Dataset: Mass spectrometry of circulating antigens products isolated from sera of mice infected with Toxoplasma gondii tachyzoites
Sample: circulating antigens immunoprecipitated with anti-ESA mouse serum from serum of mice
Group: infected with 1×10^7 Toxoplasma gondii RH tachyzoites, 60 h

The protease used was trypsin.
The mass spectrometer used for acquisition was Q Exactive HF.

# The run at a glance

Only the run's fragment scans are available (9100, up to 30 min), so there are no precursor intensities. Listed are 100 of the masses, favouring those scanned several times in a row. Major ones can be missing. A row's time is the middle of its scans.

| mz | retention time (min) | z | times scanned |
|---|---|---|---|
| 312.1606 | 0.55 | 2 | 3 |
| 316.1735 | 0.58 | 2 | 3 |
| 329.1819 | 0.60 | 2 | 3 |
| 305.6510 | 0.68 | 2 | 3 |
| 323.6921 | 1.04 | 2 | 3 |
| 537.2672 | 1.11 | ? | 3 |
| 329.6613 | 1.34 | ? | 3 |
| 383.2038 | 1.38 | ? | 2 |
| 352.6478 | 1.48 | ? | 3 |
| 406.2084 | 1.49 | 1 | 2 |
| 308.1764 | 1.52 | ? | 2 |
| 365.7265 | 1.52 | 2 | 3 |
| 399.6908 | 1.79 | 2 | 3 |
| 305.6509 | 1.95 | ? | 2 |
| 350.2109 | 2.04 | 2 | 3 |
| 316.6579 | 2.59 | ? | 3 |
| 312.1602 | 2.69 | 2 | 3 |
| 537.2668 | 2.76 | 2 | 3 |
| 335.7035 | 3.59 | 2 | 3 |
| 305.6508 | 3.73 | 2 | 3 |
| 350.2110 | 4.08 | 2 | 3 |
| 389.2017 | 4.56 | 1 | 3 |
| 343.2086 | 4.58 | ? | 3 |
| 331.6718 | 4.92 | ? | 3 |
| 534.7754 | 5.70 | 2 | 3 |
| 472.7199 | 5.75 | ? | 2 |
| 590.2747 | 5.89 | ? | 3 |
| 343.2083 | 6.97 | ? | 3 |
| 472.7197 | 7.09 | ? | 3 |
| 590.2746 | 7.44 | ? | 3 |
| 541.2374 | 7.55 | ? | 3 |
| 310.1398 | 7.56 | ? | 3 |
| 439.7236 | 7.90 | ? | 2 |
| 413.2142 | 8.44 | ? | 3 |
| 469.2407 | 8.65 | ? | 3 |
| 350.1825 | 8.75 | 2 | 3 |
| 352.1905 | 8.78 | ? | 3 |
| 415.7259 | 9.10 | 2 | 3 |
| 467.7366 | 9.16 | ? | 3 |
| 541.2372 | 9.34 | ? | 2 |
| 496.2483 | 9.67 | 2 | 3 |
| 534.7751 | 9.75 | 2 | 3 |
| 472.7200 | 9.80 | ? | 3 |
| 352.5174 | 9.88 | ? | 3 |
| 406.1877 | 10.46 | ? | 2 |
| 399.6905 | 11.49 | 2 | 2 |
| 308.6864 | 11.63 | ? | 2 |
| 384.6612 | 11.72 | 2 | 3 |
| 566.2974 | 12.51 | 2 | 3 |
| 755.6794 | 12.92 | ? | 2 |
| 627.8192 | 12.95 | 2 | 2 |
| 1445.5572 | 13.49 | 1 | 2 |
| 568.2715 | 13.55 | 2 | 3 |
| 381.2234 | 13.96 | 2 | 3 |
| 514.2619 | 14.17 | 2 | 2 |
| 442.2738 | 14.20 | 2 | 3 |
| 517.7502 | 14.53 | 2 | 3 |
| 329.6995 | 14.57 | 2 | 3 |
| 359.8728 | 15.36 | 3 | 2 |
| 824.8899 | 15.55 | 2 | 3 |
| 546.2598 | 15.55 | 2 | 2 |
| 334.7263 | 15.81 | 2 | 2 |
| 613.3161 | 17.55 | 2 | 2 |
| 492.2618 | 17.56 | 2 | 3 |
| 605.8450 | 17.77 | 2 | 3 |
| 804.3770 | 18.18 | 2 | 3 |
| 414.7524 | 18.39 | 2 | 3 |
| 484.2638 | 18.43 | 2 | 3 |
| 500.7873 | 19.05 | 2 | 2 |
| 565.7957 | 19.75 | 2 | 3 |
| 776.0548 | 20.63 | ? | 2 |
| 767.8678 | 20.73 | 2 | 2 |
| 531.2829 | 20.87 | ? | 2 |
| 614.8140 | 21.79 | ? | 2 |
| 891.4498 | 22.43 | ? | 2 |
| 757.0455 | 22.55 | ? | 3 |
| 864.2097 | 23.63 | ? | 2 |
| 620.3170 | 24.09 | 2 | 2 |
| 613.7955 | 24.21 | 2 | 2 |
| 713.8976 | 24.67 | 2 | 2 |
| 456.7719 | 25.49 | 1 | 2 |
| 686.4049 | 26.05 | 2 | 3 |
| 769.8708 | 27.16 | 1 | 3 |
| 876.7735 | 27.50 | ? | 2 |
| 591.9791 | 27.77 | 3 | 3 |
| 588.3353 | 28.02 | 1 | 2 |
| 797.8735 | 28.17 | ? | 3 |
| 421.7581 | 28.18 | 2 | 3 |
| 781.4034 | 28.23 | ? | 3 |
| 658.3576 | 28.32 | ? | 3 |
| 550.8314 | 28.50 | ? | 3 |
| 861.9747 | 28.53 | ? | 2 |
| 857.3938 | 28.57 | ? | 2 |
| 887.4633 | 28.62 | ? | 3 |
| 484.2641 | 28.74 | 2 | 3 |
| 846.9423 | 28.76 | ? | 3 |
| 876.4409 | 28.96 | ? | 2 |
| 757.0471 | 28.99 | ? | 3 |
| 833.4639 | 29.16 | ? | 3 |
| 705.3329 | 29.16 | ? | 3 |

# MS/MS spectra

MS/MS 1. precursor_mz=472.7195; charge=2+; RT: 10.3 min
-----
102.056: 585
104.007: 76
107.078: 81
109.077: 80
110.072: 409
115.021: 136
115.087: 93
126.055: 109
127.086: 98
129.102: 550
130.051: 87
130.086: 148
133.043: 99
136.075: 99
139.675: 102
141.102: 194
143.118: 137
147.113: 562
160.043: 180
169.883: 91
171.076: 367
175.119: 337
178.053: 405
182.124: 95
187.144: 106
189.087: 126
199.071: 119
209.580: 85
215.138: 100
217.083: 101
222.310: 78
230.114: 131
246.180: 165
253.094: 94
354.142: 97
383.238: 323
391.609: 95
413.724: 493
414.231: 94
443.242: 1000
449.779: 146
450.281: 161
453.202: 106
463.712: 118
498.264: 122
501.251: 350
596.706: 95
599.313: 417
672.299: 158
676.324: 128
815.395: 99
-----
Proposed sequence: ESETDHVK
Est. probability: 99%
Not ruled out: none close
Ion assignments: {"102.056": "a1", "147.113": "y1", "129.102": "y1-H2O", "599.313": "y5", "110.072": "H immonium", "383.238": "y3", "246.180": "y2", "130.086": "y1-NH3", "189.087": "a2", "498.264": "y4", "199.071": "b2-H2O", "463.712": "prec-H2O^2", "217.083": "b2", "815.395": "y7", "354.142": "internal TDH"}

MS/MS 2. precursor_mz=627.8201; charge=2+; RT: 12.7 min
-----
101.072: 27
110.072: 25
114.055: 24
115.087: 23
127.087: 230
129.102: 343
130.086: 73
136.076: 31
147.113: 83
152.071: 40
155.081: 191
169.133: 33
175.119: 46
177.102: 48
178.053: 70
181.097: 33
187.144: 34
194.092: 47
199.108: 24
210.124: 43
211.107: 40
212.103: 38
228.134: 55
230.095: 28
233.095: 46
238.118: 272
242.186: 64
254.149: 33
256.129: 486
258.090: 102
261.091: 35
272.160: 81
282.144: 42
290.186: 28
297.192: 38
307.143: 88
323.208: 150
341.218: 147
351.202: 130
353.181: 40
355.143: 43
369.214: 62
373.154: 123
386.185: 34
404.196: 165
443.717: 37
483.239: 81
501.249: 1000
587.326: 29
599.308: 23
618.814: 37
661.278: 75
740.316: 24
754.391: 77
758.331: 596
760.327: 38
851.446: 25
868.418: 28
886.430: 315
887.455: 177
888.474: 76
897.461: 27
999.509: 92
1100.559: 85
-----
Proposed sequence: GPTIKPC(+57.02)PPC(+57.02)K
Est. probability: 99%
Not ruled out: none close
Ion assignments: {"501.249": "y4", "758.331": "y6", "256.129": "b3", "129.102": "y1-H2O", "886.430": "y7", "238.118": "b3-H2O", "127.087": "a2", "155.081": "b2", "404.196": "y3", "341.218": "a4", "351.202": "b4-H2O", "258.090": "internal PC(+57.02)", "999.509": "y8", "307.143": "y2", "1100.559": "y9", "147.113": "y1", "483.239": "y4-H2O", "754.391": "b7", "661.278": "y5", "130.086": "y1-NH3", "242.186": "internal IK", "369.214": "b4", "228.134": "a3", "355.143": "internal PC(+57.02)P", "443.717": "y7^2", "618.814": "prec-H2O^2", "386.185": "y3-H2O", "181.097": "internal PT-H2O", "230.095": "internal PC(+57.02)-CO", "851.446": "b8", "199.108": "internal PT", "599.308": "y10^2"}

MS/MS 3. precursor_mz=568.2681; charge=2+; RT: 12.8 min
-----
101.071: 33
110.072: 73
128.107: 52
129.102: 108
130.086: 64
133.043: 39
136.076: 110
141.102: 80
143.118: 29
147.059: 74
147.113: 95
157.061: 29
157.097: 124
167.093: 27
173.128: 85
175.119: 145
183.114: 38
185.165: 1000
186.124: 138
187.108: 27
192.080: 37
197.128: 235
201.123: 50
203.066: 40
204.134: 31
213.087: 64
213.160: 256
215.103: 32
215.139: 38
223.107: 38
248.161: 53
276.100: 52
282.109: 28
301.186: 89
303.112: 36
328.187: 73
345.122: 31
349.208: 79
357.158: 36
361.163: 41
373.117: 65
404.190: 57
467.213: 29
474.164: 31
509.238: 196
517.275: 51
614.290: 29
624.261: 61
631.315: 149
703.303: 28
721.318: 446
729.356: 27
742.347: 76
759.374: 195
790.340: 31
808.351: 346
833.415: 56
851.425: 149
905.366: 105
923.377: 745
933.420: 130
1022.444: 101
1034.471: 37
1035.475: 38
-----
Proposed sequence: LVDSPDC(+57.02)TTK
Est. probability: 99%
Not ruled out: none close
Ion assignments: {"185.165": "a2", "923.377": "y8", "721.318": "y6", "808.351": "y7", "213.160": "b2", "509.238": "y4", "129.102": "y1-H2O", "905.366": "y8-H2O", "1022.444": "y9", "147.113": "y1", "349.208": "y3", "328.187": "b3", "373.117": "internal PDC(+57.02)", "130.086": "y1-NH3", "213.087": "internal PD", "624.261": "y5", "248.161": "y2", "361.163": "y6^2", "203.066": "internal DS", "133.043": "C(cam) immonium", "215.103": "internal VD", "790.340": "y7-H2O", "474.164": "internal PDC(+57.02)T", "703.303": "y6-H2O", "187.108": "internal VD-CO"}

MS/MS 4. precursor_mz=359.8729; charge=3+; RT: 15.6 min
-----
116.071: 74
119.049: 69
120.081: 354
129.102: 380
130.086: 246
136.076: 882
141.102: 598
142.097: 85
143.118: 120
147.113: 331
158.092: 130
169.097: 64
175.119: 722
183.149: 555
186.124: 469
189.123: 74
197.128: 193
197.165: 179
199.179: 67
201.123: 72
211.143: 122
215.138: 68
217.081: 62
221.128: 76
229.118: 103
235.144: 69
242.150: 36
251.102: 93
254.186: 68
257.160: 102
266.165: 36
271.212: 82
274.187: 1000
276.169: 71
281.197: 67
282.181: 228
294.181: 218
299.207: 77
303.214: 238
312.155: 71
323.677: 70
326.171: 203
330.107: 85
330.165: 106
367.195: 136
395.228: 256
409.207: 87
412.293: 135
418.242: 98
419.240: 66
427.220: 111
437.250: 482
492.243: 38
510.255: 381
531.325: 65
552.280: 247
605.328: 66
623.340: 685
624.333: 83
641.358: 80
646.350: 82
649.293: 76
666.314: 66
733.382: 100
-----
Proposed sequence: (+57.02)-KLINDYVR
Est. probability: 85%
Not ruled out: something else 15%
Ion assignments: {"274.187": "y2", "136.076": "Y immonium", "175.119": "y1", "141.102": "b2-H2O^2", "437.250": "y3", "186.124": "b1", "552.280": "y4", "282.181": "b2-NH3", "412.293": "b3", "158.092": "y1-NH3", "257.160": "y2-NH3", "624.333": "b5-NH3", "271.212": "a2", "641.358": "b5", "299.207": "b2", "649.293": "y5-NH3", "281.197": "b2-H2O", "419.240": "y3-H2O", "666.314": "y5"}

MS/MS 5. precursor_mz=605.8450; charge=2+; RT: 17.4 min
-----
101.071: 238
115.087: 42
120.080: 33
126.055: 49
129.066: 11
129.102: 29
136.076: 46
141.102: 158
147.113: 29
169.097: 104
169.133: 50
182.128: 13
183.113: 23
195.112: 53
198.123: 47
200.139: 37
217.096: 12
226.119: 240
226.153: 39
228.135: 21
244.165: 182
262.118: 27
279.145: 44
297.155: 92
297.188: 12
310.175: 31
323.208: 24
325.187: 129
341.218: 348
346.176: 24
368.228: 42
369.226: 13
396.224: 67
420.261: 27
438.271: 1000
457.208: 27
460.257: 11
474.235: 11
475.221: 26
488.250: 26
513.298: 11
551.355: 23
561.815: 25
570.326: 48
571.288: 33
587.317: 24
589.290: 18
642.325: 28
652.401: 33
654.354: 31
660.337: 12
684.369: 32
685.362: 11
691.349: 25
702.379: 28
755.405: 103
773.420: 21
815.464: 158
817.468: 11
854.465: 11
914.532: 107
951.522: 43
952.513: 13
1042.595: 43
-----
Proposed sequence: APQVYTIPPPK
Est. probability: 99%
Not ruled out: none close
Ion assignments: {"438.271": "y4", "341.218": "y3", "226.119": "internal PQ", "101.071": "Q immonium", "244.165": "y2", "141.102": "a2", "815.464": "y7", "325.187": "internal PQV", "914.532": "y8", "169.097": "b2", "755.405": "b7-H2O", "297.155": "b3", "396.224": "b4", "195.112": "internal PP", "570.326": "y10^2", "198.123": "internal PQ-CO", "136.076": "Y immonium", "279.145": "b3-H2O", "1042.595": "y9", "368.228": "a4", "226.153": "y2-H2O", "200.139": "internal QV-CO", "652.401": "y6", "129.102": "y1-H2O", "147.113": "y1", "642.325": "b6-H2O", "702.379": "internal PQVYTI", "420.261": "y4-H2O", "488.250": "internal PQVY", "561.815": "y10-NH3^2", "323.208": "y3-H2O", "551.355": "y5", "228.135": "internal QV", "773.420": "b7", "660.337": "b6"}

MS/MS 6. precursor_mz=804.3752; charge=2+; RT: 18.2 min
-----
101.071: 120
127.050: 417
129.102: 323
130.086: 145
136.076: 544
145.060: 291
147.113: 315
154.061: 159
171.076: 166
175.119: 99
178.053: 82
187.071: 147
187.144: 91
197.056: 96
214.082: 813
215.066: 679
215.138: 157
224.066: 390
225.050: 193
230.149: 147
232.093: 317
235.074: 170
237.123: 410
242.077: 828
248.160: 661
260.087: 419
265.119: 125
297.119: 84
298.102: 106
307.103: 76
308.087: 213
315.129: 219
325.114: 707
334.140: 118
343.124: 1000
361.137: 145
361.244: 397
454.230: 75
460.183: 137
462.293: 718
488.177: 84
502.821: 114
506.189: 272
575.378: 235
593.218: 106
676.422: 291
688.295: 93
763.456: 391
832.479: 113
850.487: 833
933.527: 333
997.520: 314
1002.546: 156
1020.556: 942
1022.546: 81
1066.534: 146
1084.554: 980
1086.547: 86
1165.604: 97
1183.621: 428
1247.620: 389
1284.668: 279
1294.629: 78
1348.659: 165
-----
Proposed sequence: (+57.02)-DSTYSM(+15.99)SSTLTLTK
Est. probability: 65%
Not ruled out: D(+57.02)STYSM(+15.99)SSTLTLTK 10%; something else 25%
Ion assignments for the first candidate: {"343.124": "b3-H2O", "1084.554": "y10", "1020.556": "y10-CH4SO", "850.487": "y8", "242.077": "b2-H2O", "462.293": "y4", "248.160": "y2", "136.076": "Y immonium", "1183.621": "y11-CH4SO", "260.087": "b2", "237.123": "internal TY-CO", "361.244": "y3", "763.456": "y7", "1247.620": "y11", "933.527": "y9-CH4SO", "129.102": "y1-H2O", "232.093": "a2", "147.113": "y1", "997.520": "y9", "145.060": "a1", "676.422": "y6", "1284.668": "y12-CH4SO", "506.189": "b4-H2O", "575.378": "y5", "235.074": "internal SM(+15.99)", "1348.659": "y12", "215.138": "internal TL", "230.149": "y2-H2O", "1066.534": "y10-H2O", "361.137": "b3", "130.086": "y1-NH3", "265.119": "internal TY", "832.479": "y8-H2O", "593.218": "b5-H2O", "187.144": "internal TL-CO"}

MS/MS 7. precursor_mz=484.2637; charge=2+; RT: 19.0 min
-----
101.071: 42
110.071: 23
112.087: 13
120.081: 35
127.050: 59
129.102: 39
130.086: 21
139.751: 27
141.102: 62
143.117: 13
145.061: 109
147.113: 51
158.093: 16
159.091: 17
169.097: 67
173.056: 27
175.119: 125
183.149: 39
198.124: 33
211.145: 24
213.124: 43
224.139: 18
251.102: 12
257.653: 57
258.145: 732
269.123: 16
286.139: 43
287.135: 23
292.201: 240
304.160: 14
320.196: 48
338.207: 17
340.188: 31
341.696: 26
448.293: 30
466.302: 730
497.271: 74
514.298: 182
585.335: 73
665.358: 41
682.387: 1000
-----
Proposed sequence: (+57.02)-DLPAPIER
Est. probability: 75%
Not ruled out: D(+57.02)LPAPIER 15%
Ion assignments for the first candidate: {"682.387": "y6", "258.145": "a2", "514.298": "y4", "175.119": "y1", "145.061": "a1", "497.271": "y4-NH3", "585.335": "y5", "169.097": "internal PA", "141.102": "internal PA-CO", "257.653": "y4^2", "286.139": "b2", "665.358": "y6-NH3", "183.149": "internal LP-CO", "340.188": "internal PIE", "173.056": "b1", "341.696": "y6^2", "211.145": "internal LP", "287.135": "y2-NH3", "158.093": "y1-NH3", "304.160": "y2", "112.087": "R-NH3 immonium"}

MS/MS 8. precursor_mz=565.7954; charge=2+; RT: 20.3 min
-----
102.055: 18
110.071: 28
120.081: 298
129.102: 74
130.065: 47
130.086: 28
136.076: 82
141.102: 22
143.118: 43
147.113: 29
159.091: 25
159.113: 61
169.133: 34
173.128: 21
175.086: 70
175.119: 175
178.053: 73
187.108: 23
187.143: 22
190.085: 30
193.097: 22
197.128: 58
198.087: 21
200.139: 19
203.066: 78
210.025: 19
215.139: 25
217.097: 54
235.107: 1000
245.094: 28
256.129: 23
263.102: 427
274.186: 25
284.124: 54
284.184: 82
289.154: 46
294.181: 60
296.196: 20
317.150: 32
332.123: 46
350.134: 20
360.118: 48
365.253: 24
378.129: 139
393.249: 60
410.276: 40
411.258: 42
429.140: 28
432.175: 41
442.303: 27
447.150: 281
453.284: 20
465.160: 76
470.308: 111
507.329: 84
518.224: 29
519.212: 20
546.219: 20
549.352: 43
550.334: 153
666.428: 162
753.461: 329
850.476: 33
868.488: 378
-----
Proposed sequence: DFDSVPPVVR
Est. probability: 99%
Not ruled out: none close
Ion assignments: {"235.107": "a2", "263.102": "b2", "868.488": "y8", "753.461": "y7", "120.081": "F immonium", "447.150": "b4-H2O", "175.119": "y1", "666.428": "y6", "550.334": "y5-NH3", "378.129": "b3", "470.308": "y4", "284.184": "y5^2", "203.066": "internal DS", "465.160": "b4", "159.113": "internal SV-CO", "294.181": "internal VPP", "393.249": "internal VPPV", "197.128": "internal VP", "360.118": "b3-H2O", "169.133": "internal VP-CO", "850.476": "y8-H2O", "245.094": "b2-H2O", "274.186": "y2", "187.108": "internal SV", "350.134": "a3", "453.284": "y4-NH3", "296.196": "internal PVV", "546.219": "b5-H2O"}

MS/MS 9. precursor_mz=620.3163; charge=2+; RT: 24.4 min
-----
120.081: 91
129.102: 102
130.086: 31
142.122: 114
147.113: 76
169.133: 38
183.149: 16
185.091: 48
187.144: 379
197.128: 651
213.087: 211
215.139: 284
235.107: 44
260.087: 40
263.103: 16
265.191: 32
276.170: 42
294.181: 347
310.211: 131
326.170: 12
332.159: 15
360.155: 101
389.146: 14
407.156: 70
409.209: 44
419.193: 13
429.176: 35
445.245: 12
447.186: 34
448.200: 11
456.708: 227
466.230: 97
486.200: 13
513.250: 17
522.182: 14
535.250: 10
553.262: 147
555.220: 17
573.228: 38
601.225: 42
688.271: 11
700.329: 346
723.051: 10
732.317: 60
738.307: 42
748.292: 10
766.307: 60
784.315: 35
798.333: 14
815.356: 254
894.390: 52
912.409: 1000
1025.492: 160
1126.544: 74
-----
Proposed sequence: ITLPDFSGDFK
Est. probability: 99%
Not ruled out: none close
Ion assignments: {"912.409": "y8", "197.128": "b2-H2O", "187.144": "a2", "294.181": "y2", "700.329": "y6", "215.139": "b2", "815.356": "y7", "456.708": "y8^2", "213.087": "internal PD", "1025.492": "y9", "553.262": "y5", "310.211": "b3-H2O", "129.102": "y1-H2O", "360.155": "internal PDF", "466.230": "y4", "120.081": "F immonium", "147.113": "y1", "1126.544": "y10", "407.156": "internal DFSG", "894.390": "y8-H2O", "185.091": "internal PD-CO", "235.107": "internal FS", "409.209": "y3", "276.170": "y2-H2O", "260.087": "internal SGD", "447.186": "internal PDFS", "130.086": "y1-NH3", "513.250": "y9^2", "263.103": "internal DF", "798.333": "y7-NH3", "326.170": "internal LPD", "448.200": "y8-NH3^2", "535.250": "y5-H2O"}

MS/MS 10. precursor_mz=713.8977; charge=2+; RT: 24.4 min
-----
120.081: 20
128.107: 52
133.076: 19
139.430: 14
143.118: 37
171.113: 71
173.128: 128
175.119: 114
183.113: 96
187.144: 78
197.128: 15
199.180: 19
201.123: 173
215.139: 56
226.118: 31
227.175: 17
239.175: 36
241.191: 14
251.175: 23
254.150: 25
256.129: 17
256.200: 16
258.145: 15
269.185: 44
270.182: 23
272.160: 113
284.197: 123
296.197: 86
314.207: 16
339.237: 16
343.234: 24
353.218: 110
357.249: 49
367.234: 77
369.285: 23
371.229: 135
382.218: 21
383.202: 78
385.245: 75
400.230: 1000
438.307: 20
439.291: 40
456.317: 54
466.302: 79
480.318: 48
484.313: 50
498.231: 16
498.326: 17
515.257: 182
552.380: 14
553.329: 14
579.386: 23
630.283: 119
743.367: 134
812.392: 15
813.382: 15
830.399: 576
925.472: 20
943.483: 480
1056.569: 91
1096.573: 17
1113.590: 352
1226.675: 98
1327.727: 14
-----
Proposed sequence: VTIGLLSLDDPQR
Est. probability: 99%
Not ruled out: none close
Ion assignments: {"400.230": "y3", "830.399": "y7", "943.483": "y8", "1113.590": "y10", "515.257": "y4", "201.123": "b2", "371.229": "b4", "743.367": "y6", "173.128": "a2", "284.197": "internal IGL", "630.283": "y5", "175.119": "y1", "272.160": "internal TIG", "353.218": "b4-H2O", "1226.675": "y11", "183.113": "b2-H2O", "1056.569": "y9", "296.197": "b3-H2O", "466.302": "b5-H2O", "187.144": "internal TI-CO", "383.202": "y3-NH3", "385.245": "internal TIGL", "171.113": "internal IG", "215.139": "internal TI", "456.317": "a5", "484.313": "b5", "143.118": "internal IG-CO", "226.118": "internal PQ", "254.150": "internal TIG-H2O", "343.234": "a4", "579.386": "b6-H2O", "382.218": "y3-H2O", "925.472": "y8-H2O", "199.180": "internal LL-CO", "1096.573": "y10-NH3", "227.175": "internal LL", "498.231": "y4-NH3", "314.207": "b3", "812.392": "y7-H2O", "197.128": "internal TI-H2O", "1327.727": "y12"}

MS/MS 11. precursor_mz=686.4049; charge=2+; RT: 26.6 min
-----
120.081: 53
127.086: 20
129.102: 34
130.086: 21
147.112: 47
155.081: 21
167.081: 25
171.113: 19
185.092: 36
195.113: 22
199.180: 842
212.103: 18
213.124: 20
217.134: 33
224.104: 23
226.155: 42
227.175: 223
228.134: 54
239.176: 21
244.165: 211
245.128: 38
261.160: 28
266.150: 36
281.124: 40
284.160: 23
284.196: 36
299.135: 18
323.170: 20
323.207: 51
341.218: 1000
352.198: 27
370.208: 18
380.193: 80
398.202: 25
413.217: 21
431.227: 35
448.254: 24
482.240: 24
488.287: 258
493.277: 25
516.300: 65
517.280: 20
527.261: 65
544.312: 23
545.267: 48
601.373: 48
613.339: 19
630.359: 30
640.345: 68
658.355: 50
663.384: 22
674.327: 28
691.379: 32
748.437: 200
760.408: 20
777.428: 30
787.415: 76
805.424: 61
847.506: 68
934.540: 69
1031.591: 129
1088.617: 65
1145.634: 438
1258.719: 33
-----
Proposed sequence: LLGGPSVFIFPPK
Est. probability: 75%
Not ruled out: ILGGPSVFIFPPK 25%
Ion assignments for the first candidate: {"341.218": "b4", "199.180": "a2", "1145.634": "y11", "488.287": "y4", "227.175": "b2", "244.165": "y2", "748.437": "y6", "1031.591": "b10", "934.540": "y8", "847.506": "y7", "1088.617": "y10", "516.300": "y9^2", "228.134": "internal LGG", "120.081": "F immonium", "323.207": "b4-H2O", "601.373": "y5", "147.112": "y1", "226.155": "y2-H2O", "245.128": "internal FP", "284.196": "b3", "185.092": "internal PS", "266.150": "internal PSV-H2O", "431.227": "internal PSVF", "129.102": "y1-H2O", "217.134": "internal FP-CO", "1258.719": "y12", "691.379": "internal PSVFIF", "261.160": "internal FI", "167.081": "internal PS-H2O", "284.160": "internal PSV", "544.312": "internal PSVFI", "195.113": "internal PP", "155.081": "internal GP", "130.086": "y1-NH3", "127.086": "internal GP-CO", "171.113": "internal LG", "212.103": "internal GGP", "299.135": "internal GGPS"}

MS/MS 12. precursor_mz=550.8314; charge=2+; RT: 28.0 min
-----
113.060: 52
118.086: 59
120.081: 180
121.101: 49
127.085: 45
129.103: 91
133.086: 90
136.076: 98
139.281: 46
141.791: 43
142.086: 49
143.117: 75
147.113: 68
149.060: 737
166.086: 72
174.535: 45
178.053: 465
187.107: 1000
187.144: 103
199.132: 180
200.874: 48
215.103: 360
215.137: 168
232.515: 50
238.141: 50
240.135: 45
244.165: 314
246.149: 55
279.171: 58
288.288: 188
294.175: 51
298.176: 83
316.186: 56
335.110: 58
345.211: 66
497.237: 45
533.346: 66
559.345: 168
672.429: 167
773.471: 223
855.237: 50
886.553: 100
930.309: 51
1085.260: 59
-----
Proposed sequence: DVLTITLTPK
Est. probability: 99%
Not ruled out: none close
Ion assignments: {"187.107": "a2", "215.103": "b2", "244.165": "y2", "773.471": "y7", "215.137": "internal LT", "559.345": "y5", "672.429": "y6", "187.144": "internal LT-CO", "886.553": "y8", "129.103": "y1-H2O", "298.176": "internal TIT-H2O", "147.113": "y1", "345.211": "y3", "316.186": "internal TIT"}

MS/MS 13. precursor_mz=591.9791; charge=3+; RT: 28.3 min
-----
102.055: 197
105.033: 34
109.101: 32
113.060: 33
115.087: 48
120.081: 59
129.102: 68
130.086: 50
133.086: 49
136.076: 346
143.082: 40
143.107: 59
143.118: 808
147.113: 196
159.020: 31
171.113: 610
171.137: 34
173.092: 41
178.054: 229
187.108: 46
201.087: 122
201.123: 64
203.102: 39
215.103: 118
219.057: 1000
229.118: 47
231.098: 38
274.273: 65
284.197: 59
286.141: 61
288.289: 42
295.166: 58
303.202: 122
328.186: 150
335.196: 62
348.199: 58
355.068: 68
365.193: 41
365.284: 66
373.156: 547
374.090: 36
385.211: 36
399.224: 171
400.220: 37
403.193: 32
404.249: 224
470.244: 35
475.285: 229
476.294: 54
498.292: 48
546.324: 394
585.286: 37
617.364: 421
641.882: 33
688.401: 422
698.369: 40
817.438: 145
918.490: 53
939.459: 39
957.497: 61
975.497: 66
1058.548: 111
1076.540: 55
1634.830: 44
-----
Proposed sequence: AVLDVAETGTEAAAATGVK
Est. probability: 99%
Not ruled out: none close
Ion assignments: {"143.118": "a2", "171.113": "b2", "688.401": "y8", "617.364": "y7", "546.324": "y6", "475.285": "y5", "404.249": "y4", "102.055": "E immonium", "147.113": "y1", "399.224": "b4", "328.186": "internal VLD", "817.438": "y9", "303.202": "y3", "201.087": "internal AE", "215.103": "internal DV", "1058.548": "y12-H2O", "129.102": "y1-H2O", "975.497": "y11", "201.123": "internal LD-CO", "286.141": "internal DVA", "957.497": "b10", "284.197": "b3", "1076.540": "y12", "918.490": "y10", "130.086": "y1-NH3", "115.087": "internal AA-CO", "498.292": "b5", "229.118": "internal LD", "187.108": "internal DV-CO", "173.092": "internal AT", "143.082": "internal AA", "698.369": "b7", "203.102": "internal ET-CO", "231.098": "internal ET", "400.220": "y9-H2O^2"}

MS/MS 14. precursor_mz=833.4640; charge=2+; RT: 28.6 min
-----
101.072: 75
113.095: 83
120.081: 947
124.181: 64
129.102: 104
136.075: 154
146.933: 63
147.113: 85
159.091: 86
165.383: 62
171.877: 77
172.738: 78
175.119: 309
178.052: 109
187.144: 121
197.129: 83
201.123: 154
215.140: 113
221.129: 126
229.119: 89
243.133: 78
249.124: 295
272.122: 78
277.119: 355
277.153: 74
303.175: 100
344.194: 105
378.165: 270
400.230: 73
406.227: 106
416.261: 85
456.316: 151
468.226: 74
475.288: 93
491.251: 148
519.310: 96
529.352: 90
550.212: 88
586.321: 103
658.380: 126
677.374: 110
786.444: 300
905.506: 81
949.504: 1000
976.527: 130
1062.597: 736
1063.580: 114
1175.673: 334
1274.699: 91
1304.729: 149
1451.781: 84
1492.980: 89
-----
Proposed sequence: ITFELIYQELLQR
Est. probability: 99%
Not ruled out: none close
Ion assignments: {"949.504": "y7", "120.081": "F immonium", "1062.597": "y8", "277.119": "internal FE", "1175.673": "y9", "175.119": "y1", "786.444": "y6", "249.124": "internal TF", "378.165": "internal TFE", "136.075": "Y immonium", "1304.729": "y10", "491.251": "b4", "221.129": "internal TF-CO", "658.380": "y5", "187.144": "a2", "215.140": "b2", "344.194": "b3-H2O", "586.321": "b5-H2O", "303.175": "y2", "529.352": "y4", "416.261": "y3", "1451.781": "y11", "197.129": "b2-H2O", "243.133": "internal EL", "101.072": "Q immonium", "277.153": "internal IY"}

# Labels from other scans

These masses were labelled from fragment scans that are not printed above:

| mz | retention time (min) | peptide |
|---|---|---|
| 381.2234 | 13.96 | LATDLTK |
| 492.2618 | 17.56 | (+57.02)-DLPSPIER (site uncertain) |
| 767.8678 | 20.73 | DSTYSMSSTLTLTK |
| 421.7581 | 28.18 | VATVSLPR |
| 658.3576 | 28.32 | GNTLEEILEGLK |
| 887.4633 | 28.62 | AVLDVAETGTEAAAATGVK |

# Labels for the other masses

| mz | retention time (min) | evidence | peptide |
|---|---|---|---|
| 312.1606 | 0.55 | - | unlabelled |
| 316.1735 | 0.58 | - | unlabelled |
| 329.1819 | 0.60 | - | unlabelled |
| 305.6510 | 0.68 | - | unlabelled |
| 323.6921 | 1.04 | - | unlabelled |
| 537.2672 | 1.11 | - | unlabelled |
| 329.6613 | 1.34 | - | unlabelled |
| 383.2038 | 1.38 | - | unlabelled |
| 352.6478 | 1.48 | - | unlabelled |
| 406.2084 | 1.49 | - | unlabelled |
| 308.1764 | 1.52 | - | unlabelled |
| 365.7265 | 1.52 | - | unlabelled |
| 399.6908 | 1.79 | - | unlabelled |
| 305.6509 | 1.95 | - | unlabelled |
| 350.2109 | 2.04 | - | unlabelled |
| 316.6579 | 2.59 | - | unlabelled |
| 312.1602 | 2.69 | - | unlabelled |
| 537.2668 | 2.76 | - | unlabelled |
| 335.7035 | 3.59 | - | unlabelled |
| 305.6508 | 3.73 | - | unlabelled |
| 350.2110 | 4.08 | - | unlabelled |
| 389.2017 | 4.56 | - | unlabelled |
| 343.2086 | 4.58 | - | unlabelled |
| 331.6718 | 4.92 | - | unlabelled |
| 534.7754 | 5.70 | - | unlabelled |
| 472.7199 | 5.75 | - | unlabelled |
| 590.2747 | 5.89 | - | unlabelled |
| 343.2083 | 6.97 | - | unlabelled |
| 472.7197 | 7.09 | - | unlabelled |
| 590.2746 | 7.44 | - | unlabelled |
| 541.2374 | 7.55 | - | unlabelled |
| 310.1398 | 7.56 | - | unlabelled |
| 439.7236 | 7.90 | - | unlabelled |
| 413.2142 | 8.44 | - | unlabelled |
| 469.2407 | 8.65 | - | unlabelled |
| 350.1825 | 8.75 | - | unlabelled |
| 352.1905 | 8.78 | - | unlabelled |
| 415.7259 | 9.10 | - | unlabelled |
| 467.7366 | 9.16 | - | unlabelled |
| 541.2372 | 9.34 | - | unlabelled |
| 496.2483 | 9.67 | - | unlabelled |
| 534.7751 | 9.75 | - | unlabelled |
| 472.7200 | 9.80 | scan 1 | ESETDHVK |
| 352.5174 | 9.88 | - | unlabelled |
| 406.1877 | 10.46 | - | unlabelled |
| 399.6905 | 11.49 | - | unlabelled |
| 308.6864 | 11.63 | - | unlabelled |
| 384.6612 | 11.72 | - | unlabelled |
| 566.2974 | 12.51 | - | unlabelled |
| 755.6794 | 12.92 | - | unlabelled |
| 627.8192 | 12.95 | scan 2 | GPTIKPC(+57.02)PPC(+57.02)K |
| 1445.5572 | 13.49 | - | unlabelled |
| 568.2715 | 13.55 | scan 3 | LVDSPDC(+57.02)TTK |
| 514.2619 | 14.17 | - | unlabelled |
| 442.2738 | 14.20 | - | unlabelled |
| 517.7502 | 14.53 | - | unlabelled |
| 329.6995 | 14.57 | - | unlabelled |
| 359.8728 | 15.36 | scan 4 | (+57.02)-KLINDYVR |
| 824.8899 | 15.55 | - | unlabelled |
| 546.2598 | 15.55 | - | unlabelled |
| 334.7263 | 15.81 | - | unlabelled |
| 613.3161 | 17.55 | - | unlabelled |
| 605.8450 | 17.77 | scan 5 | APQVYTIPPPK |
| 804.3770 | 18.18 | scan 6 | (+57.02)-DSTYSM(+15.99)SSTLTLTK (uncertain) |
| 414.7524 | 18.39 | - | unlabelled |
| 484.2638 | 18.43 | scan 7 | (+57.02)-DLPAPIER (site uncertain) |
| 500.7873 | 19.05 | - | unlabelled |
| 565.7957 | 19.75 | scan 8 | DFDSVPPVVR |
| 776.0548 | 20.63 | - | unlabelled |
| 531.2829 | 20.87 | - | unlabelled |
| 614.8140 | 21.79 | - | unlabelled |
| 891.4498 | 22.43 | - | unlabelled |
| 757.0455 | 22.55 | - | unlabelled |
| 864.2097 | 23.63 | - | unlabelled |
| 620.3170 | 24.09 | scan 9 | ITLPDFSGDFK |
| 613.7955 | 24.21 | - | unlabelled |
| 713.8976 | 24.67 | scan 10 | VTIGLLSLDDPQR |
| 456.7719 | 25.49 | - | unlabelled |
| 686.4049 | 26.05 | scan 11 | LLGGPSVFIFPPK (I or L uncertain) |
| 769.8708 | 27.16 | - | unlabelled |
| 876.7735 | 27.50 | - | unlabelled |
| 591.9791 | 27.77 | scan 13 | AVLDVAETGTEAAAATGVK |
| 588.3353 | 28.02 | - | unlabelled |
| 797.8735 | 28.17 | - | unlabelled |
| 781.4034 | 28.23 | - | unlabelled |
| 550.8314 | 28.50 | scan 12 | DVLTITLTPK |
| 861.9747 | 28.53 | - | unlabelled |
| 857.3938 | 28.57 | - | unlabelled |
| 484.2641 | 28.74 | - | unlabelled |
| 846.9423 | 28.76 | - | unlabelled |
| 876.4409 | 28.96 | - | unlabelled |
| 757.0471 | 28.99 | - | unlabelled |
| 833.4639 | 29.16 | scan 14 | ITFELIYQELLQR |
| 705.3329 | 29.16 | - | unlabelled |